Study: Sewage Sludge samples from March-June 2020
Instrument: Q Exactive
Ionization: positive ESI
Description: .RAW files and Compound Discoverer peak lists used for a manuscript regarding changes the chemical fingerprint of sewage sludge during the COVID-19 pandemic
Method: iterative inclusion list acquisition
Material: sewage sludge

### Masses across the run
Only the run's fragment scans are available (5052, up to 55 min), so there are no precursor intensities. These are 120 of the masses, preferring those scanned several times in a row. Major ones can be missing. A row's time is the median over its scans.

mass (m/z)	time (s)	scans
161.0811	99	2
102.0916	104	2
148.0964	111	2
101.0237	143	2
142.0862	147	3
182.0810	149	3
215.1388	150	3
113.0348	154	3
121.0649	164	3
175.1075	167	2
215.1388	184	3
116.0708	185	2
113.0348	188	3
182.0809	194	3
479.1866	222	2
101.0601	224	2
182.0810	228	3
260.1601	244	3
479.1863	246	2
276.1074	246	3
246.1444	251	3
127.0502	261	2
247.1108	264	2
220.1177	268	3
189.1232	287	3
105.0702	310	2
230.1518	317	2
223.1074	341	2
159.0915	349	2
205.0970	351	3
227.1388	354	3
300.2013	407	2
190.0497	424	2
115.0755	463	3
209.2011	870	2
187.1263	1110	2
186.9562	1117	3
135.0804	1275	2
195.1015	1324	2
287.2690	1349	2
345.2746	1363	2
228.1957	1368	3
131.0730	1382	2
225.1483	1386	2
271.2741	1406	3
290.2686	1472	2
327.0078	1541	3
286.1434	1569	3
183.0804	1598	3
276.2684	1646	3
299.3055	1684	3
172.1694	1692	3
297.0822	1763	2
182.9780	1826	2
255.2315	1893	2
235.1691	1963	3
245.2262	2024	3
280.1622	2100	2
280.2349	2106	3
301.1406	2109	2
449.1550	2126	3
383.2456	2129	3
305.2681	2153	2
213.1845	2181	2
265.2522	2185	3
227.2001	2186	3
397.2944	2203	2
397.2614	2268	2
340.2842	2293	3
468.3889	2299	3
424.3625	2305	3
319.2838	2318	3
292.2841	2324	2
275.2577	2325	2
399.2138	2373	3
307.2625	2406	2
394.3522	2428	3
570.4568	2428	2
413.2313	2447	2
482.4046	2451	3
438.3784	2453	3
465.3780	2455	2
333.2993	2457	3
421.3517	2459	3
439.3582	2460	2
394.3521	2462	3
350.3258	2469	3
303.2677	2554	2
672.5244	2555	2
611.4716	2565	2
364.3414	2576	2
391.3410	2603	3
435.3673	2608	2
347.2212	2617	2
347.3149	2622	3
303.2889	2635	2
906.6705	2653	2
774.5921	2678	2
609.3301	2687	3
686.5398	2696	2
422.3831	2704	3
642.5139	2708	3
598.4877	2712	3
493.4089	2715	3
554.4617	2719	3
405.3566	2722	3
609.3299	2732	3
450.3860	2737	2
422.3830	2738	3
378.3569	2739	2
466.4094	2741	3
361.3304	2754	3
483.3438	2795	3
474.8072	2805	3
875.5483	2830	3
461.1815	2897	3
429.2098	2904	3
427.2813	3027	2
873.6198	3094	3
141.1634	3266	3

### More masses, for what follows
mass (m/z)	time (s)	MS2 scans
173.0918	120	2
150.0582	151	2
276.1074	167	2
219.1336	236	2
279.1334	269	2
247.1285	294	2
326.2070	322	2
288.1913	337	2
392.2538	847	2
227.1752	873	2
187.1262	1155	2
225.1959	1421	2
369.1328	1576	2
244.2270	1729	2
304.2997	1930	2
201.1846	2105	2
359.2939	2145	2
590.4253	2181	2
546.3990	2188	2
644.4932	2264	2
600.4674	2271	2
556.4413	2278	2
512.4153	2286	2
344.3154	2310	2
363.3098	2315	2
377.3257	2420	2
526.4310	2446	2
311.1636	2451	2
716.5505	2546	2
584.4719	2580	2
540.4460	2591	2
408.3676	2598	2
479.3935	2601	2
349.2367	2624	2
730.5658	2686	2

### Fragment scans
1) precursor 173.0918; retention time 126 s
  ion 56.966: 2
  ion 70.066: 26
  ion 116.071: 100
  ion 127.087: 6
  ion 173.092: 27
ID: [M+H]+ of C7H12N2O3: Glycyl-L-proline, NCC(=O)N1CCCC1C(=O)O, or an isomer much like it. Class: Carboxylic acids and derivatives.
Fragment ions:
- 70.066 = C4H8N+
- 116.071 = C5H10NO2+
- 127.087 = C6H11N2O+
- 173.092 = C7H13N2O3+ (precursor)

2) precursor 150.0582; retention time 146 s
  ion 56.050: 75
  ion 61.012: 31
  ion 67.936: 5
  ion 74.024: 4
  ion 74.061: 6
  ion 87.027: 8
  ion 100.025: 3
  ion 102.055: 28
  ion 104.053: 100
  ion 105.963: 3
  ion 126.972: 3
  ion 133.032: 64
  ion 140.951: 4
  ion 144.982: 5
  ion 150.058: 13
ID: Methionine, C5H11NO2S, [M+H]+, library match (level 2). SMILES CSCCC(N)C(=O)O. Belongs to Organic acids and derivatives / Carboxylic acids and derivatives.
Fragment ions:
- 56.050 = C3H6N+
- 61.012 = C2H5S+
- 74.024 = C2H4NO2+
- 74.061 = C3H8NO+
- 87.027 = C4H7S+
- 102.055 = C4H8NO2+
- 104.053 = C4H10NS+
- 133.032 = C5H9O2S+
- 150.058 = C5H12NO2S+ (precursor)

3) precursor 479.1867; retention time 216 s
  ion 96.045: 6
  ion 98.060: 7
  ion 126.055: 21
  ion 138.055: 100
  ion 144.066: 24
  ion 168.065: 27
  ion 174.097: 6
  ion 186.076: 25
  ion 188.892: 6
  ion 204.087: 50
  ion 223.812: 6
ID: Likely (NAG)(NAM)-None, CC(=O)NC1C(OC2C(CO)OC(O)C(NC(C)=O)C2OC(C)C(=O)O)OC(CO)C(O)C1O or a close isomer (C19H32N2O13, [M+H-H2O]+). Class: Organooxygen compounds.
Fragment ions:
- 96.045 = C5H6NO+
- 98.060 = C5H8NO+
- 126.055 = C6H8NO2+
- 138.055 = C7H8NO2+
- 144.066 = C6H10NO3+
- 186.076 = C8H12NO4+
- 204.087 = C8H14NO5+
Possible structures (probability):
- (NAG)(NAM)-None, CC(=O)NC1C(OC2C(CO)OC(O)C(NC(C)=O)C2OC(C)C(=O)O)OC(CO)C(O)C1O as [M+H-H2O]+: 0.48
- (NAG)(anNAM)-None, CC(=O)NC1C(OC2C3COC(O3)C(NC(C)=O)C2OC(C)C(=O)O)OC(CO)C(O)C1O as [M+H]+: 0.07
- beta-MurNAc-(1->4)-GlcpNAc, CC(=O)NC1C(O)OC(CO)C(OC2OC(CO)C(O)C(OC(C)C(=O)O)C2NC(C)=O)C1O as [M+H-H2O]+: 0.07
- CC(=O)NC1C(OC(=O)C(C)OC2C(O)C(CO)OC(O)C2NC(C)=O)OC(CO)C(O)C1O as [M+H-H2O]+: 0.03
- other: 0.35

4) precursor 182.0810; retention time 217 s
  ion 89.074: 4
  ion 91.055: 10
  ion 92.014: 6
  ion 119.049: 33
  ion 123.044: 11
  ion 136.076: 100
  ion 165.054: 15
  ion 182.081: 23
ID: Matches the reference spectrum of Tyrosine. Formula C9H11NO3, ion [M+H]+, structure NC(Cc1ccc(O)cc1)C(=O)O. Belongs to Carboxylic acids and derivatives.
Fragment ions:
- 91.055 = C7H7+
- 119.049 = C8H7O+
- 123.044 = C7H7O2+
- 136.076 = C8H10NO+
- 165.054 = C9H9O3+
- 182.081 = C9H12NO3+ (precursor)

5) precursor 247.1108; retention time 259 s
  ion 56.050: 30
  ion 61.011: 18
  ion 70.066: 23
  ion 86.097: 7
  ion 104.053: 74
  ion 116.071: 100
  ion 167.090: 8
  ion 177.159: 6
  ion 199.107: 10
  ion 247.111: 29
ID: Likely Methionylproline, CSCCC(N)C(=O)N1CCCC1C(=O)O or a close isomer (C10H18N2O3S, [M+H]+). Class: Carboxylic acids and derivatives.
Fragment ions:
- 56.050 = C3H6N+
- 61.011 = C2H5S+
- 70.066 = C4H8N+
- 86.097 = C5H12N+
- 104.053 = C4H10NS+
- 116.071 = C5H10NO2+
- 247.111 = C10H19N2O3S+ (precursor)

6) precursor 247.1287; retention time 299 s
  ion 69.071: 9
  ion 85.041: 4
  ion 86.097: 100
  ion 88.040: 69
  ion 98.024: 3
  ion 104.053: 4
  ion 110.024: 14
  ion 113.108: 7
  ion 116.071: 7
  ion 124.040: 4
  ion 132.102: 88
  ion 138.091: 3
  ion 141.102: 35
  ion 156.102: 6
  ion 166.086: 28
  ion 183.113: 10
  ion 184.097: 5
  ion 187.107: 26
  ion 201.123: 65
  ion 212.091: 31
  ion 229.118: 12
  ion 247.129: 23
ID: Neutral formula C10H18N2O5 ([M+H]+); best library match aspartylleucine, SMILES O=C(NC(CC(C)C)C(=O)O)C(N)CC(=O)O. Isomers are not excluded. Compound class: Organic acids and derivatives / Carboxylic acids and derivatives.
Fragment ions:
- 69.071 = C5H9+
- 85.041 = C3H5N2O+
- 86.097 = C5H12N+
- 88.040 = C3H6NO2+
- 98.024 = C4H4NO2+
- 110.024 = C5H4NO2+
- 113.108 = C6H13N2+
- 116.071 = C5H10NO2+
- 124.040 = C6H6NO2+
- 132.102 = C6H14NO2+
- 141.102 = C7H13N2O+
- 156.102 = C8H14NO2+
- 166.086 = C9H12NO2+
- 183.113 = C9H15N2O2+
- 184.097 = C9H14NO3+
- 187.107 = C8H15N2O3+
- 201.123 = C9H17N2O3+
- 247.129 = C10H19N2O5+ (precursor)

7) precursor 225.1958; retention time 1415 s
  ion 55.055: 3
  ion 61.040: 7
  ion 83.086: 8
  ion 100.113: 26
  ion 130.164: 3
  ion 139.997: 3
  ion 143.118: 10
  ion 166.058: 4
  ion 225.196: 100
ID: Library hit: Dicyclohexylurea; C13H24N2O; [M+H]+; O=C(NC1CCCCC1)NC1CCCCC1. Compound class: Organic acids and derivatives / Organic carbonic acids and derivatives.
Fragment ions:
- 55.055 = C4H7+
- 83.086 = C6H11+ (piece *C1CCCCC1)
- 100.113 = C6H14N+ (piece *NC1CCCCC1)
- 143.118 = C7H15N2O+ (piece *NC(=O)NC1CCCCC1)
- 225.196 = C13H25N2O+ (precursor)

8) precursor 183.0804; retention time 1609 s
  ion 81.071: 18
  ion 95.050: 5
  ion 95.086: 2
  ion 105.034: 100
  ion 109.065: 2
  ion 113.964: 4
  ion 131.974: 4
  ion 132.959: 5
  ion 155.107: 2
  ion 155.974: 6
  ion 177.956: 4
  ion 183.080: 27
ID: [M+H]+ of C13H10O: Benzophenone, O=C(c1ccccc1)c1ccccc1. Class: Benzene and substituted derivatives.
Fragment ions:
- 95.050 = C6H7O+
- 105.034 = C7H5O+ benzoyl
- 183.080 = C13H11O+ (precursor)
Possible structures for C13H10O [M+H]+ (probability):
- Benzophenone, O=C(c1ccccc1)c1ccccc1: 0.92
- other: 0.08

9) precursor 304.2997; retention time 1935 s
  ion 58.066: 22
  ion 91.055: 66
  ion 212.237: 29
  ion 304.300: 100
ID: [M]+ of C21H38N: Benzododecinium, CCCCCCCCCCCC[N+](C)(C)Cc1ccccc1, or an isomer much like it. Class: Benzene and substituted derivatives.
Fragment ions:
- 58.066 = C3H8N+
- 91.055 = C7H7+
- 212.237 = C14H30N+
- 304.300 = C21H38N+ (precursor)

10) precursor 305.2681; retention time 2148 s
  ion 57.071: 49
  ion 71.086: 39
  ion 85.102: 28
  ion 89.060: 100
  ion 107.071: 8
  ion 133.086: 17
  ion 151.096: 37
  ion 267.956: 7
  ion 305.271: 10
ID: Likely 2-[2-(2-undecoxyethoxy)ethoxy]ethanol, CCCCCCCCCCCOCCOCCOCCO or a close isomer (C17H36O4, [M+H]+). Class: Organooxygen compounds.
Fragment ions:
- 57.071 = C4H9+
- 71.086 = C5H11+
- 85.102 = C6H13+
- 107.071 = C4H11O3+
- 151.096 = C6H15O4+
- 305.271 = C17H37O4+ (precursor)

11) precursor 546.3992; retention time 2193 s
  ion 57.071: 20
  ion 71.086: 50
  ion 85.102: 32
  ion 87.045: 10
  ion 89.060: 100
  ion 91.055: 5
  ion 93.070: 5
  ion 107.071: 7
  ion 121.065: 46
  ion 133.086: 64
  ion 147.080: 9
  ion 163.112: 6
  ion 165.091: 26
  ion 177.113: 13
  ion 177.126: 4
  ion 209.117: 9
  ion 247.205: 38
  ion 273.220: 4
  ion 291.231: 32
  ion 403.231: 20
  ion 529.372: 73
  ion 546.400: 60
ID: Tentatively CCCCCCCCCc1ccc(OCCOCCOCCOCCOCCOCCOCCO)cc1 (C29H52O8, [M+NH4]+). Class: Phenol ethers.
Fragment ions:
- 57.071 = C4H9+
- 71.086 = C5H11+
- 85.102 = C6H13+
- 87.045 = C4H7O2+
- 91.055 = C7H7+
- 93.070 = C7H9+
- 107.071 = C4H11O3+
- 121.065 = C8H9O+
- 147.080 = C10H11O+
- 163.112 = C11H15O+
- 165.091 = C10H13O2+
- 209.117 = C12H17O3+
- 546.400 = C29H56NO8+ (precursor)
Possible structures for C29H52O8 [M+NH4]+ (probability):
- CCCCCCCCCc1ccc(OCCOCCOCCOCCOCCOCCOCCO)cc1: 0.56
- CCCCCCC(C)(C)c1ccc(OCCOCCOCCOCCOCCOCCOCCO)cc1: 0.09
- CCC(C)CCC(CC)c1ccc(OCCOCCOCCOCCOCCOCCOCCO)cc1: 0.04
- other: 0.31

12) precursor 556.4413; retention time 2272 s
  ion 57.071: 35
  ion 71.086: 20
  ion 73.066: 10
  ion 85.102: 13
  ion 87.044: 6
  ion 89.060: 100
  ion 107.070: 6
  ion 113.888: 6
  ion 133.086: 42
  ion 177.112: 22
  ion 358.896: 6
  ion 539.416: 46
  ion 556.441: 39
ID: Likely Octaethylene glycol monododecyl ether, CCCCCCCCCCCCOCCOCCOCCOCCOCCOCCOCCOCCO or a close isomer (C28H58O9, [M+NH4]+). Class: Organooxygen compounds.
Fragment ions:
- 57.071 = C4H9+
- 71.086 = C5H11+
- 73.066 = C4H9O+
- 85.102 = C6H13+
- 87.044 = C4H7O2+
- 89.060 = C4H9O2+
- 107.070 = C4H11O3+
- 133.086 = C6H13O3+
- 177.112 = C8H17O4+
- 539.416 = C28H59O9+
- 556.441 = C28H62NO9+ (precursor)

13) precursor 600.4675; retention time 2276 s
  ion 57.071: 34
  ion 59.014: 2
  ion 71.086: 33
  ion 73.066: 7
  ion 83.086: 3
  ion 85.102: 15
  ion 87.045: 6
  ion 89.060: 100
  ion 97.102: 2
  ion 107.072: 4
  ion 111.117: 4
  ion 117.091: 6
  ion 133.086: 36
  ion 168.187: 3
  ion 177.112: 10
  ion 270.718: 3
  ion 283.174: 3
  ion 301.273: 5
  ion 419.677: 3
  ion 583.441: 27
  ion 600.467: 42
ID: Neutral formula C30H62O10 ([M+NH4]+); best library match Polidocanol, SMILES CCCCCCCCCCCCOCCOCCOCCOCCOCCOCCOCCOCCOCCO. The spectrum does not place double bonds or branches. Belongs to Organic oxygen compounds / Organooxygen compounds.
Fragment ions:
- 57.071 = C4H9+
- 71.086 = C5H11+
- 73.066 = C4H9O+
- 85.102 = C6H13+
- 89.060 = C4H9O2+
- 117.091 = C6H13O2+
- 133.086 = C6H13O3+
- 177.112 = C8H17O4+
- 600.467 = C30H66NO10+ (precursor)

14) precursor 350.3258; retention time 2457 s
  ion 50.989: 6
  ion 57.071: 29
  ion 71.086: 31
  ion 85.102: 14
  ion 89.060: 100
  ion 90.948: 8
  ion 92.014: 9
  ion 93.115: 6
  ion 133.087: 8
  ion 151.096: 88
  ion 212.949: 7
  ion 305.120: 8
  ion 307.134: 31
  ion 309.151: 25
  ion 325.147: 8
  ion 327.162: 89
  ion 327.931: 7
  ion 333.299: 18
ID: Tentatively 2-[2-(2-tridecoxyethoxy)ethoxy]ethanol, CCCCCCCCCCCCCOCCOCCOCCO or a related isomer (C19H40O4, [M+NH4]+). Class: Organooxygen compounds.
Fragment ions:
- 57.071 = C4H9+
- 71.086 = C5H11+
- 85.102 = C6H13+
- 151.096 = C6H15O4+

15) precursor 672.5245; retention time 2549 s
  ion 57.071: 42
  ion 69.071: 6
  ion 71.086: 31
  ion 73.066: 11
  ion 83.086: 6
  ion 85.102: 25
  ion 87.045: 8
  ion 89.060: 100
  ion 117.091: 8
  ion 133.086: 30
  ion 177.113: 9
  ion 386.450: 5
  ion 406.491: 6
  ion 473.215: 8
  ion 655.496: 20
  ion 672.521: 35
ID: Tentatively CCCCCCCCCCCCCCOCCOCCOCCOCCOCCOCCOCCOCCOCCOCCO or a related isomer (C34H70O11, [M+NH4]+). Class: Organooxygen compounds.
Fragment ions:
- 57.071 = C4H9+
- 69.071 = C5H9+
- 71.086 = C5H11+
- 73.066 = C4H9O+
- 83.086 = C6H11+
- 85.102 = C6H13+
- 87.045 = C4H7O2+
- 89.060 = C4H9O2+
- 117.091 = C6H13O2+
- 133.086 = C6H13O3+
- 177.113 = C8H17O4+
- 672.521 = C34H74NO11+ (precursor)

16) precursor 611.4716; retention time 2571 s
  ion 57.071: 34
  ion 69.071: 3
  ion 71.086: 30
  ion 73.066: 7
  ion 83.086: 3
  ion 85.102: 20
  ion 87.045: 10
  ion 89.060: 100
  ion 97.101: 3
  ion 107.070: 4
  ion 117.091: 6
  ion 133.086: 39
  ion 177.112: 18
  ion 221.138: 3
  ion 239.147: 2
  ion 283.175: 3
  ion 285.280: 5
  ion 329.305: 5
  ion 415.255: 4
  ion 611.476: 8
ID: Tentatively CCCCCCCCCCCCCCOCCOCCOCCOCCOCCOCCOCCOCCOCCO or a related isomer (C32H66O10, [M+H]+). Class: Organooxygen compounds.
Fragment ions:
- 57.071 = C4H9+
- 71.086 = C5H11+
- 73.066 = C4H9O+
- 85.102 = C6H13+
- 87.045 = C4H7O2+
- 89.060 = C4H9O2+
- 107.070 = C4H11O3+
- 117.091 = C6H13O2+
- 133.086 = C6H13O3+
- 177.112 = C8H17O4+
- 285.280 = C18H37O2+
- 329.305 = C20H41O3+
- 415.255 = C18H39O10+
- 611.476 = C32H67O10+ (precursor)

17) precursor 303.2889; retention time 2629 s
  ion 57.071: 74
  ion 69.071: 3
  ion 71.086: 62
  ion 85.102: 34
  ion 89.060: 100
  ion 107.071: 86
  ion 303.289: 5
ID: Tentatively 2-(2-tetradecoxyethoxy)ethanol, CCCCCCCCCCCCCCOCCOCCO or a related isomer (C18H38O3, [M+H]+). Class: Organooxygen compounds.
Fragment ions:
- 57.071 = C4H9+
- 71.086 = C5H11+
- 85.102 = C6H13+
- 107.071 = C4H11O3+
- 303.289 = C18H39O3+ (precursor)

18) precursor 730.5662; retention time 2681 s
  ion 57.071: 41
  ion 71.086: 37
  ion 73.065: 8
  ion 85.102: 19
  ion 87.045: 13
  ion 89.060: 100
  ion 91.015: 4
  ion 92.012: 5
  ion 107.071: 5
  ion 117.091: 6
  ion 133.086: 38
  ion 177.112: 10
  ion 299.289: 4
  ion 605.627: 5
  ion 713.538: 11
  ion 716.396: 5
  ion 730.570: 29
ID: Tentatively CCCCCCCCCCCCCCCOCCOCCOCCOCCOCCOCCOCCOCCOCCOCCOCCO or a related isomer (C37H76O12, [M+NH4]+). Class: Organooxygen compounds.
Fragment ions:
- 57.071 = C4H9+
- 71.086 = C5H11+
- 73.065 = C4H9O+
- 85.102 = C6H13+
- 87.045 = C4H7O2+
- 89.060 = C4H9O2+
- 107.071 = C4H11O3+
- 117.091 = C6H13O2+
- 133.086 = C6H13O3+
- 177.112 = C8H17O4+
- 730.570 = C37H80NO12+ (precursor)

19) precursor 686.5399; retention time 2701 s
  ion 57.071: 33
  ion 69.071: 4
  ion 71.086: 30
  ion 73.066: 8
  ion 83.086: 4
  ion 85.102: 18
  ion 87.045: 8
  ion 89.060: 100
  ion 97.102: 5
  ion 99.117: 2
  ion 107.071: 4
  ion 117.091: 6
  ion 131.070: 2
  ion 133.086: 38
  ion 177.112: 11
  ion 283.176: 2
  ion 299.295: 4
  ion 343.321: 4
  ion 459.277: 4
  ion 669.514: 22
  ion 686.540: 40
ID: Tentatively CCCCCCCCCCCCCCCOCCOCCOCCOCCOCCOCCOCCOCCOCCOCCO or a related isomer (C35H72O11, [M+NH4]+). Class: Organooxygen compounds.
Fragment ions:
- 57.071 = C4H9+
- 71.086 = C5H11+
- 73.066 = C4H9O+
- 85.102 = C6H13+
- 87.045 = C4H7O2+
- 89.060 = C4H9O2+
- 97.102 = C7H13+
- 117.091 = C6H13O2+
- 133.086 = C6H13O3+
- 177.112 = C8H17O4+
- 299.295 = C19H39O2+
- 686.540 = C35H76NO11+ (precursor)
Possible structures for C35H72O11 [M+NH4]+ (probability):
- CCCCCCCCCCCCCCCOCCOCCOCCOCCOCCOCCOCCOCCOCCOCCO: 0.40
- other: 0.60

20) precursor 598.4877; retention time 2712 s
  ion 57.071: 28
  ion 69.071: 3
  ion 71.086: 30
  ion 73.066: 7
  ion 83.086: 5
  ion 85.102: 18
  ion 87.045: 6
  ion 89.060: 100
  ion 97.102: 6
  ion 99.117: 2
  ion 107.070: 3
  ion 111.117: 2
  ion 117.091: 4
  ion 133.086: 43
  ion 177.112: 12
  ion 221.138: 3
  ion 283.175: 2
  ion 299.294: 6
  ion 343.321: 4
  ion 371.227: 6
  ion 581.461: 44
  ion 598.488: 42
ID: Tentatively CCCCCCCCCCCCCCCOCCOCCOCCOCCOCCOCCOCCOCCO or a related isomer (C31H64O9, [M+NH4]+). Class: Organooxygen compounds.
Fragment ions:
- 57.071 = C4H9+
- 71.086 = C5H11+
- 73.066 = C4H9O+
- 83.086 = C6H11+
- 85.102 = C6H13+
- 87.045 = C4H7O2+
- 97.102 = C7H13+
- 117.091 = C6H13O2+
- 598.488 = C31H68NO9+ (precursor)

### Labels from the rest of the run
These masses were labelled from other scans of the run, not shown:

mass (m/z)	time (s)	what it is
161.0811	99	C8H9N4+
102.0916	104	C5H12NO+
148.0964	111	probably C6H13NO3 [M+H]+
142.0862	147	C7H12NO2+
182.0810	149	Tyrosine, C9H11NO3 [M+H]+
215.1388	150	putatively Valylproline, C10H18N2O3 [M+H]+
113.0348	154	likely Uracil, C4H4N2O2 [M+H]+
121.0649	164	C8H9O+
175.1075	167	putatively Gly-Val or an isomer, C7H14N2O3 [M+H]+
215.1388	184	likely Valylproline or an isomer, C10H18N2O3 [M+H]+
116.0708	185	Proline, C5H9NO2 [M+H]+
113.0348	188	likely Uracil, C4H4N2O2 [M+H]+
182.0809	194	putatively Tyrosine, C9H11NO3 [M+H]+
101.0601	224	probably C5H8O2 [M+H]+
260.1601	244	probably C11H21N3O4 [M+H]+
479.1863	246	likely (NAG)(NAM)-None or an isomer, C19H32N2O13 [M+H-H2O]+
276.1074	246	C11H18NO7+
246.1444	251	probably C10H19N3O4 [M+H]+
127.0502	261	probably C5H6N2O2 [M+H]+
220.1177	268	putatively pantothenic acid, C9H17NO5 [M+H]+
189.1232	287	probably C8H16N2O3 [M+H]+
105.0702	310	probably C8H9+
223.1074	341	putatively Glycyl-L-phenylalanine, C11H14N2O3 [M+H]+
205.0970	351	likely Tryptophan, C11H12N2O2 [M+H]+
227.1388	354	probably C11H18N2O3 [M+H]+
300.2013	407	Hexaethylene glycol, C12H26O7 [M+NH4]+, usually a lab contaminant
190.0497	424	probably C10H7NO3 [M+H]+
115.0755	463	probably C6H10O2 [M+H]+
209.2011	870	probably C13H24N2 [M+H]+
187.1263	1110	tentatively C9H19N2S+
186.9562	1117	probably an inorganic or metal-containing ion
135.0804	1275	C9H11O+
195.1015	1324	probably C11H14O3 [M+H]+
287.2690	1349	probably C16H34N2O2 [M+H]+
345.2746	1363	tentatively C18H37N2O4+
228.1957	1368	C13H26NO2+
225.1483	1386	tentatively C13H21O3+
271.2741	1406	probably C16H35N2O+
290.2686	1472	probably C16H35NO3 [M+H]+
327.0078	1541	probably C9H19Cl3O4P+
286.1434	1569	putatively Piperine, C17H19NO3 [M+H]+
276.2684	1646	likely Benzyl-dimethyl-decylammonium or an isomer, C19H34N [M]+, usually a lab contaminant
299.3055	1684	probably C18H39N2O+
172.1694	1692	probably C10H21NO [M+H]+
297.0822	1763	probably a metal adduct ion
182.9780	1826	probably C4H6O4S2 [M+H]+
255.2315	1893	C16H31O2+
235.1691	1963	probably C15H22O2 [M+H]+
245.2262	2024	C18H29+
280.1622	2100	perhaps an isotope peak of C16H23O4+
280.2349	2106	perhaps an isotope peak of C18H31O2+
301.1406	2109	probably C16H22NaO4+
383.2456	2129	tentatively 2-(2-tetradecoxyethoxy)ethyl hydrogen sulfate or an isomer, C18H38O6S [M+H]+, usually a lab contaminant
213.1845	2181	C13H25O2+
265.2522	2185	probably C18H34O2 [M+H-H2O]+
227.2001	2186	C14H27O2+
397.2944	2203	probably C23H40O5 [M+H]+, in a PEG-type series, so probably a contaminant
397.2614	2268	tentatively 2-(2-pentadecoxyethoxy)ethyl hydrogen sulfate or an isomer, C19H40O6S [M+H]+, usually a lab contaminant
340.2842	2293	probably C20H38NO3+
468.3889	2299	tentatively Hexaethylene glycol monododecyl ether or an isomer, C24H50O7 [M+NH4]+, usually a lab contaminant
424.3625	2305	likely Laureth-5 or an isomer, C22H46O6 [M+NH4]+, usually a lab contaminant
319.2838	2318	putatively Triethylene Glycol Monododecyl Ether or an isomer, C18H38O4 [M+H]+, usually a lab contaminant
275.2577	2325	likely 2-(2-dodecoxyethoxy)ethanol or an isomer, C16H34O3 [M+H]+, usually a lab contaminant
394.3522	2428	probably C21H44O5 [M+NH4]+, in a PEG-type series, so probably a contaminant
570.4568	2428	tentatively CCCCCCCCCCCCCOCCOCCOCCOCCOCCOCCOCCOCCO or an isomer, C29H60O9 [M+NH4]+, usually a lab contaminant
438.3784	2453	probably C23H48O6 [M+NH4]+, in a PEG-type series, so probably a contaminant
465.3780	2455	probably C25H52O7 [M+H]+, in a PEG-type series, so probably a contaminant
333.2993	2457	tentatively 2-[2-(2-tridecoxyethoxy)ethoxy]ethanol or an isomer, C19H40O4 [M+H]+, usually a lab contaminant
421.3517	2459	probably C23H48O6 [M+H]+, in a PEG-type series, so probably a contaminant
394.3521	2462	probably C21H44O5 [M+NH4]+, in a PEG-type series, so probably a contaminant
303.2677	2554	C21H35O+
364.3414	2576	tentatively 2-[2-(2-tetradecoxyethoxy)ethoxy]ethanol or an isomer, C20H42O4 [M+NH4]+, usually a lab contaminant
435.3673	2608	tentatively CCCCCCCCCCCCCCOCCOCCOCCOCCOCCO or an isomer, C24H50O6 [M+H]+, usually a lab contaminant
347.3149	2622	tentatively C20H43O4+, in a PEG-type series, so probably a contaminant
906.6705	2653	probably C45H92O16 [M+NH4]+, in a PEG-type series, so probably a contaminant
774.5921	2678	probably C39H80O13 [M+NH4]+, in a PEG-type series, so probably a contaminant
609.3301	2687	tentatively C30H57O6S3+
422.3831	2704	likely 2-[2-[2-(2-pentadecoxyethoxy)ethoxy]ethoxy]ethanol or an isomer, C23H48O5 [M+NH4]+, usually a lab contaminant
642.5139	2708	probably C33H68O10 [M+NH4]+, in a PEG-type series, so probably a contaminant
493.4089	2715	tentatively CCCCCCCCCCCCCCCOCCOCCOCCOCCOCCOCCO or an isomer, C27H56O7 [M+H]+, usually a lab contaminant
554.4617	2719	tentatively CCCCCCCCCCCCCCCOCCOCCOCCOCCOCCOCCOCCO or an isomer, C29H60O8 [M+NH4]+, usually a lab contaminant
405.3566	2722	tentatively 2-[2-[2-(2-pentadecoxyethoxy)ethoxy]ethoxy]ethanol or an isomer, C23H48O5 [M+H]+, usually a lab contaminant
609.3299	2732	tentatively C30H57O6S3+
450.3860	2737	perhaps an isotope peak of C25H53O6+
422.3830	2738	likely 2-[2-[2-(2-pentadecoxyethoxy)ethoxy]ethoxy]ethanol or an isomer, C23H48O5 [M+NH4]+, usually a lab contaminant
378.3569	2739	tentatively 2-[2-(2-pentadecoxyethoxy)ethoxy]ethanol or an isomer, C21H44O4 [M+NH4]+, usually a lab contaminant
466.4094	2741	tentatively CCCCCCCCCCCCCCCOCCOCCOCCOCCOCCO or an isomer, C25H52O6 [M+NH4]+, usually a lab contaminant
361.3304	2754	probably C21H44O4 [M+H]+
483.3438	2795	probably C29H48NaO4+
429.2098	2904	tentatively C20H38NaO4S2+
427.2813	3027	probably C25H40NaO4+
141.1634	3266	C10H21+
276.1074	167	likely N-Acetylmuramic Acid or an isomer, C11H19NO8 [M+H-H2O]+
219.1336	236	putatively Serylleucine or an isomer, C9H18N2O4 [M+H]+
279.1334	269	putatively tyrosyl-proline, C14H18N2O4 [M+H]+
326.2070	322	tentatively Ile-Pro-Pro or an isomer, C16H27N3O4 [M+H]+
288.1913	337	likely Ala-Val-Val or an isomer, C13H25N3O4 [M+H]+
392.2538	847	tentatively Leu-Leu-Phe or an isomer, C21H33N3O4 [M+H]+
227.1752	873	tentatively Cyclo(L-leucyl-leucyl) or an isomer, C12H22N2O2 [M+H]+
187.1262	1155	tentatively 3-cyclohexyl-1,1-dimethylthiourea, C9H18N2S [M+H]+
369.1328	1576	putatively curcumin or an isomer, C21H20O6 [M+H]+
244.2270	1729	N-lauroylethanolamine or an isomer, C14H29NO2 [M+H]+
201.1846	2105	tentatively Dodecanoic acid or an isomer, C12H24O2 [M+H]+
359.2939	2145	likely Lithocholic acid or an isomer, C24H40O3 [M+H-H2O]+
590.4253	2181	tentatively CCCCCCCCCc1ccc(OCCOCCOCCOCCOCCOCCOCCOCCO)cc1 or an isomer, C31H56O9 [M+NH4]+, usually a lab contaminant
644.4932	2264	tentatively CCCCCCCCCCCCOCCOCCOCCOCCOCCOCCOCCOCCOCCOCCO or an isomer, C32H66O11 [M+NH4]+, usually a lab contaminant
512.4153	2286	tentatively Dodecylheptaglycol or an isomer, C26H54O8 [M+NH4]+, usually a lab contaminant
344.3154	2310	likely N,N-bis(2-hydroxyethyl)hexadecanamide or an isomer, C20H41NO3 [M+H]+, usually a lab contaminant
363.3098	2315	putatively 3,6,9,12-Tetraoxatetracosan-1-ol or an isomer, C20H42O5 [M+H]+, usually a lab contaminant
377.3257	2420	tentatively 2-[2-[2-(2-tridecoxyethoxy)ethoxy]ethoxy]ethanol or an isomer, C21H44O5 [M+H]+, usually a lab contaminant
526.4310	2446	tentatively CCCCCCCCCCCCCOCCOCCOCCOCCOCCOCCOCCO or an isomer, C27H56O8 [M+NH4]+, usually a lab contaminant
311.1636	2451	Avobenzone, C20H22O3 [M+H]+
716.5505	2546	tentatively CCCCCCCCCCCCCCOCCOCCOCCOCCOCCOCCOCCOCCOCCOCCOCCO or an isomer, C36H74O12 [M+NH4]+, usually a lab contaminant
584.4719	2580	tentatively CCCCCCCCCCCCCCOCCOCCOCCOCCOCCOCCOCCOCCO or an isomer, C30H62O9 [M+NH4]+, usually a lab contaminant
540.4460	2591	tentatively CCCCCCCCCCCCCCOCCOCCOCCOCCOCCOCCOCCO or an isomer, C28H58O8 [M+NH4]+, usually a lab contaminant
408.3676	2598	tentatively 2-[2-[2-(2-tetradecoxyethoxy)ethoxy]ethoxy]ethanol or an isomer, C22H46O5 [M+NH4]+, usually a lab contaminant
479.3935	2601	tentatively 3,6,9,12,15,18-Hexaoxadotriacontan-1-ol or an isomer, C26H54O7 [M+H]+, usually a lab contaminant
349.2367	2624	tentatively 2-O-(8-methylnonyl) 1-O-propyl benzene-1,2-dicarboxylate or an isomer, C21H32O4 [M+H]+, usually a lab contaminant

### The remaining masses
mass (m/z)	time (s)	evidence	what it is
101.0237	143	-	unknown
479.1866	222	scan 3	likely (NAG)(NAM)-None or an isomer, C19H32N2O13 [M+H-H2O]+
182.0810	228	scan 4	putatively Tyrosine, C9H11NO3 [M+H]+
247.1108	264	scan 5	likely Methionylproline or an isomer, C10H18N2O3S [M+H]+
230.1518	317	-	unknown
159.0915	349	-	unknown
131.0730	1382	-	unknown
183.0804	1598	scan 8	Benzophenone, C13H10O [M+H]+, usually a lab contaminant
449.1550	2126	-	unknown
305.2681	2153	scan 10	likely 2-[2-(2-undecoxyethoxy)ethoxy]ethanol or an isomer, C17H36O4 [M+H]+, usually a lab contaminant
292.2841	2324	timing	probably [M+NH4]+ of the molecule that gives 275.2577 (likely 2-(2-dodecoxyethoxy)ethanol or an isomer), usually a lab contaminant
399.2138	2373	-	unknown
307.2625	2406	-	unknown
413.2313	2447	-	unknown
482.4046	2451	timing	probably [M+NH4]+ of the molecule that gives 465.3780 (C25H52O7), in a PEG-type series, so probably a contaminant
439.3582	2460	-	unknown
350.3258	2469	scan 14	tentatively 2-[2-(2-tridecoxyethoxy)ethoxy]ethanol or an isomer, C19H40O4 [M+NH4]+, usually a lab contaminant
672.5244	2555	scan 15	tentatively CCCCCCCCCCCCCCOCCOCCOCCOCCOCCOCCOCCOCCOCCOCCO or an isomer, C34H70O11 [M+NH4]+, usually a lab contaminant
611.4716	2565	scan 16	tentatively CCCCCCCCCCCCCCOCCOCCOCCOCCOCCOCCOCCOCCOCCO or an isomer, C32H66O10 [M+H]+, usually a lab contaminant
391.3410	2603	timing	probably [M+H]+ of the molecule that gives 408.3676 (C22H46O5), usually a lab contaminant
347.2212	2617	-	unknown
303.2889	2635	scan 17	tentatively 2-(2-tetradecoxyethoxy)ethanol or an isomer, C18H38O3 [M+H]+, usually a lab contaminant
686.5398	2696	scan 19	tentatively CCCCCCCCCCCCCCCOCCOCCOCCOCCOCCOCCOCCOCCOCCOCCO or an isomer, C35H72O11 [M+NH4]+, usually a lab contaminant
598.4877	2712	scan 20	tentatively CCCCCCCCCCCCCCCOCCOCCOCCOCCOCCOCCOCCOCCO or an isomer, C31H64O9 [M+NH4]+, usually a lab contaminant
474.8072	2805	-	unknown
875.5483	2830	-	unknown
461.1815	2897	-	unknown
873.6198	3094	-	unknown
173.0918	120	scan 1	Glycyl-L-proline or an isomer, C7H12N2O3 [M+H]+
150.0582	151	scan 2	putatively Methionine, C5H11NO2S [M+H]+
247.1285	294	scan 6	putatively aspartylleucine or an isomer, C10H18N2O5 [M+H]+
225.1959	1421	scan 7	putatively Dicyclohexylurea, C13H24N2O [M+H]+, usually a lab contaminant
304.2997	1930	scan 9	Benzododecinium or an isomer, C21H38N [M]+, usually a lab contaminant
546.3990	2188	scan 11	tentatively CCCCCCCCCc1ccc(OCCOCCOCCOCCOCCOCCOCCO)cc1, C29H52O8 [M+NH4]+, usually a lab contaminant
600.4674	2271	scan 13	putatively Polidocanol or an isomer, C30H62O10 [M+NH4]+, usually a lab contaminant
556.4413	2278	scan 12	likely Octaethylene glycol monododecyl ether or an isomer, C28H58O9 [M+NH4]+, usually a lab contaminant
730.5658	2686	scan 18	tentatively CCCCCCCCCCCCCCCOCCOCCOCCOCCOCCOCCOCCOCCOCCOCCOCCO or an isomer, C37H76O12 [M+NH4]+, usually a lab contaminant

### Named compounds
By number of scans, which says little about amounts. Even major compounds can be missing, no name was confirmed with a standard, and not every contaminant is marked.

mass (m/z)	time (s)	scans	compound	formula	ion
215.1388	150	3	putatively Valylproline	C10H18N2O3	[M+H]+
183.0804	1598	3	Benzophenone, usually a lab contaminant	C13H10O	[M+H]+
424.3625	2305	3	likely Laureth-5 or an isomer, usually a lab contaminant	C22H46O6	[M+NH4]+
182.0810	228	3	putatively Tyrosine	C9H11NO3	[M+H]+
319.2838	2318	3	putatively Triethylene Glycol Monododecyl Ether or an isomer, usually a lab contaminant	C18H38O4	[M+H]+
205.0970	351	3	likely Tryptophan	C11H12N2O2	[M+H]+
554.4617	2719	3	tentatively CCCCCCCCCCCCCCCOCCOCCOCCOCCOCCOCCOCCO or an isomer, usually a lab contaminant	C29H60O8	[M+NH4]+
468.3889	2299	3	tentatively Hexaethylene glycol monododecyl ether or an isomer, usually a lab contaminant	C24H50O7	[M+NH4]+
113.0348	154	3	likely Uracil	C4H4N2O2	[M+H]+
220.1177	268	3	putatively pantothenic acid	C9H17NO5	[M+H]+
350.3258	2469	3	tentatively 2-[2-(2-tridecoxyethoxy)ethoxy]ethanol or an isomer, usually a lab contaminant	C19H40O4	[M+NH4]+
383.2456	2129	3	tentatively 2-(2-tetradecoxyethoxy)ethyl hydrogen sulfate or an isomer, usually a lab contaminant	C18H38O6S	[M+H]+
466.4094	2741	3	tentatively CCCCCCCCCCCCCCCOCCOCCOCCOCCOCCO or an isomer, usually a lab contaminant	C25H52O6	[M+NH4]+
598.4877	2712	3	tentatively CCCCCCCCCCCCCCCOCCOCCOCCOCCOCCOCCOCCOCCO or an isomer, usually a lab contaminant	C31H64O9	[M+NH4]+
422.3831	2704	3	likely 2-[2-[2-(2-pentadecoxyethoxy)ethoxy]ethoxy]ethanol or an isomer, usually a lab contaminant	C23H48O5	[M+NH4]+
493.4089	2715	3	tentatively CCCCCCCCCCCCCCCOCCOCCOCCOCCOCCOCCO or an isomer, usually a lab contaminant	C27H56O7	[M+H]+
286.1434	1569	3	putatively Piperine	C17H19NO3	[M+H]+
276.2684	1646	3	likely Benzyl-dimethyl-decylammonium or an isomer, usually a lab contaminant	C19H34N	[M]+
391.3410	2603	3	tentatively 2-[2-[2-(2-tetradecoxyethoxy)ethoxy]ethoxy]ethanol or an isomer, usually a lab contaminant	C22H46O5	probably [M+H]+
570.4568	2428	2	tentatively CCCCCCCCCCCCCOCCOCCOCCOCCOCCOCCOCCOCCO or an isomer, usually a lab contaminant	C29H60O9	[M+NH4]+
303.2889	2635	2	tentatively 2-(2-tetradecoxyethoxy)ethanol or an isomer, usually a lab contaminant	C18H38O3	[M+H]+
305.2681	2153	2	likely 2-[2-(2-undecoxyethoxy)ethoxy]ethanol or an isomer, usually a lab contaminant	C17H36O4	[M+H]+
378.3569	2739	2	tentatively 2-[2-(2-pentadecoxyethoxy)ethoxy]ethanol or an isomer, usually a lab contaminant	C21H44O4	[M+NH4]+
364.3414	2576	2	tentatively 2-[2-(2-tetradecoxyethoxy)ethoxy]ethanol or an isomer, usually a lab contaminant	C20H42O4	[M+NH4]+
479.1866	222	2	likely (NAG)(NAM)-None or an isomer	C19H32N2O13	[M+H-H2O]+
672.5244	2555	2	tentatively CCCCCCCCCCCCCCOCCOCCOCCOCCOCCOCCOCCOCCOCCOCCO or an isomer, usually a lab contaminant	C34H70O11	[M+NH4]+
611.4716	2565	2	tentatively CCCCCCCCCCCCCCOCCOCCOCCOCCOCCOCCOCCOCCOCCO or an isomer, usually a lab contaminant	C32H66O10	[M+H]+
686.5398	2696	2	tentatively CCCCCCCCCCCCCCCOCCOCCOCCOCCOCCOCCOCCOCCOCCOCCO or an isomer, usually a lab contaminant	C35H72O11	[M+NH4]+
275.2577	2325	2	likely 2-(2-dodecoxyethoxy)ethanol or an isomer, usually a lab contaminant	C16H34O3	[M+H]+
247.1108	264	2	likely Methionylproline or an isomer	C10H18N2O3S	[M+H]+
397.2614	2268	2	tentatively 2-(2-pentadecoxyethoxy)ethyl hydrogen sulfate or an isomer, usually a lab contaminant	C19H40O6S	[M+H]+
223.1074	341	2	putatively Glycyl-L-phenylalanine	C11H14N2O3	[M+H]+
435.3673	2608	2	tentatively CCCCCCCCCCCCCCOCCOCCOCCOCCOCCO or an isomer, usually a lab contaminant	C24H50O6	[M+H]+
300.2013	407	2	Hexaethylene glycol, usually a lab contaminant	C12H26O7	[M+NH4]+
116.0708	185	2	Proline	C5H9NO2	[M+H]+
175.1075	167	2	putatively Gly-Val or an isomer	C7H14N2O3	[M+H]+
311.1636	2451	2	Avobenzone	C20H22O3	[M+H]+
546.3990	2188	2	tentatively CCCCCCCCCc1ccc(OCCOCCOCCOCCOCCOCCOCCO)cc1, usually a lab contaminant	C29H52O8	[M+NH4]+
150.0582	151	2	putatively Methionine	C5H11NO2S	[M+H]+
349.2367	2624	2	tentatively 2-O-(8-methylnonyl) 1-O-propyl benzene-1,2-dicarboxylate or an isomer, usually a lab contaminant	C21H32O4	[M+H]+
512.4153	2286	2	tentatively Dodecylheptaglycol or an isomer, usually a lab contaminant	C26H54O8	[M+NH4]+
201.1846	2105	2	tentatively Dodecanoic acid or an isomer	C12H24O2	[M+H]+
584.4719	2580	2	tentatively CCCCCCCCCCCCCCOCCOCCOCCOCCOCCOCCOCCOCCO or an isomer, usually a lab contaminant	C30H62O9	[M+NH4]+
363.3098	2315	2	putatively 3,6,9,12-Tetraoxatetracosan-1-ol or an isomer, usually a lab contaminant	C20H42O5	[M+H]+
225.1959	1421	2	putatively Dicyclohexylurea, usually a lab contaminant	C13H24N2O	[M+H]+
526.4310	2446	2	tentatively CCCCCCCCCCCCCOCCOCCOCCOCCOCCOCCOCCO or an isomer, usually a lab contaminant	C27H56O8	[M+NH4]+
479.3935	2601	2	tentatively 3,6,9,12,15,18-Hexaoxadotriacontan-1-ol or an isomer, usually a lab contaminant	C26H54O7	[M+H]+
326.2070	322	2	tentatively Ile-Pro-Pro or an isomer	C16H27N3O4	[M+H]+
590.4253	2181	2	tentatively CCCCCCCCCc1ccc(OCCOCCOCCOCCOCCOCCOCCOCCO)cc1 or an isomer, usually a lab contaminant	C31H56O9	[M+NH4]+
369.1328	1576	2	putatively curcumin or an isomer	C21H20O6	[M+H]+
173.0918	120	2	Glycyl-L-proline or an isomer	C7H12N2O3	[M+H]+
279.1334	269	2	putatively tyrosyl-proline	C14H18N2O4	[M+H]+
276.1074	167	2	likely N-Acetylmuramic Acid or an isomer	C11H19NO8	[M+H-H2O]+
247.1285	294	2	putatively aspartylleucine or an isomer	C10H18N2O5	[M+H]+
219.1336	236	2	putatively Serylleucine or an isomer	C9H18N2O4	[M+H]+
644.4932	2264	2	tentatively CCCCCCCCCCCCOCCOCCOCCOCCOCCOCCOCCOCCOCCOCCO or an isomer, usually a lab contaminant	C32H66O11	[M+NH4]+
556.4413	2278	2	likely Octaethylene glycol monododecyl ether or an isomer, usually a lab contaminant	C28H58O9	[M+NH4]+
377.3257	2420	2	tentatively 2-[2-[2-(2-tridecoxyethoxy)ethoxy]ethoxy]ethanol or an isomer, usually a lab contaminant	C21H44O5	[M+H]+
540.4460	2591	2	tentatively CCCCCCCCCCCCCCOCCOCCOCCOCCOCCOCCOCCO or an isomer, usually a lab contaminant	C28H58O8	[M+NH4]+
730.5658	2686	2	tentatively CCCCCCCCCCCCCCCOCCOCCOCCOCCOCCOCCOCCOCCOCCOCCOCCO or an isomer, usually a lab contaminant	C37H76O12	[M+NH4]+
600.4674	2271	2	putatively Polidocanol or an isomer, usually a lab contaminant	C30H62O10	[M+NH4]+
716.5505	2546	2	tentatively CCCCCCCCCCCCCCOCCOCCOCCOCCOCCOCCOCCOCCOCCOCCOCCO or an isomer, usually a lab contaminant	C36H74O12	[M+NH4]+
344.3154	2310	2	likely N,N-bis(2-hydroxyethyl)hexadecanamide or an isomer, usually a lab contaminant	C20H41NO3	[M+H]+
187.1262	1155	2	tentatively 3-cyclohexyl-1,1-dimethylthiourea	C9H18N2S	[M+H]+
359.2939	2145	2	likely Lithocholic acid or an isomer	C24H40O3	[M+H-H2O]+
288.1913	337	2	likely Ala-Val-Val or an isomer	C13H25N3O4	[M+H]+
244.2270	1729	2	N-lauroylethanolamine or an isomer	C14H29NO2	[M+H]+
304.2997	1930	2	Benzododecinium or an isomer, usually a lab contaminant	C21H38N	[M]+
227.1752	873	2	tentatively Cyclo(L-leucyl-leucyl) or an isomer	C12H22N2O2	[M+H]+
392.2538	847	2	tentatively Leu-Leu-Phe or an isomer	C21H33N3O4	[M+H]+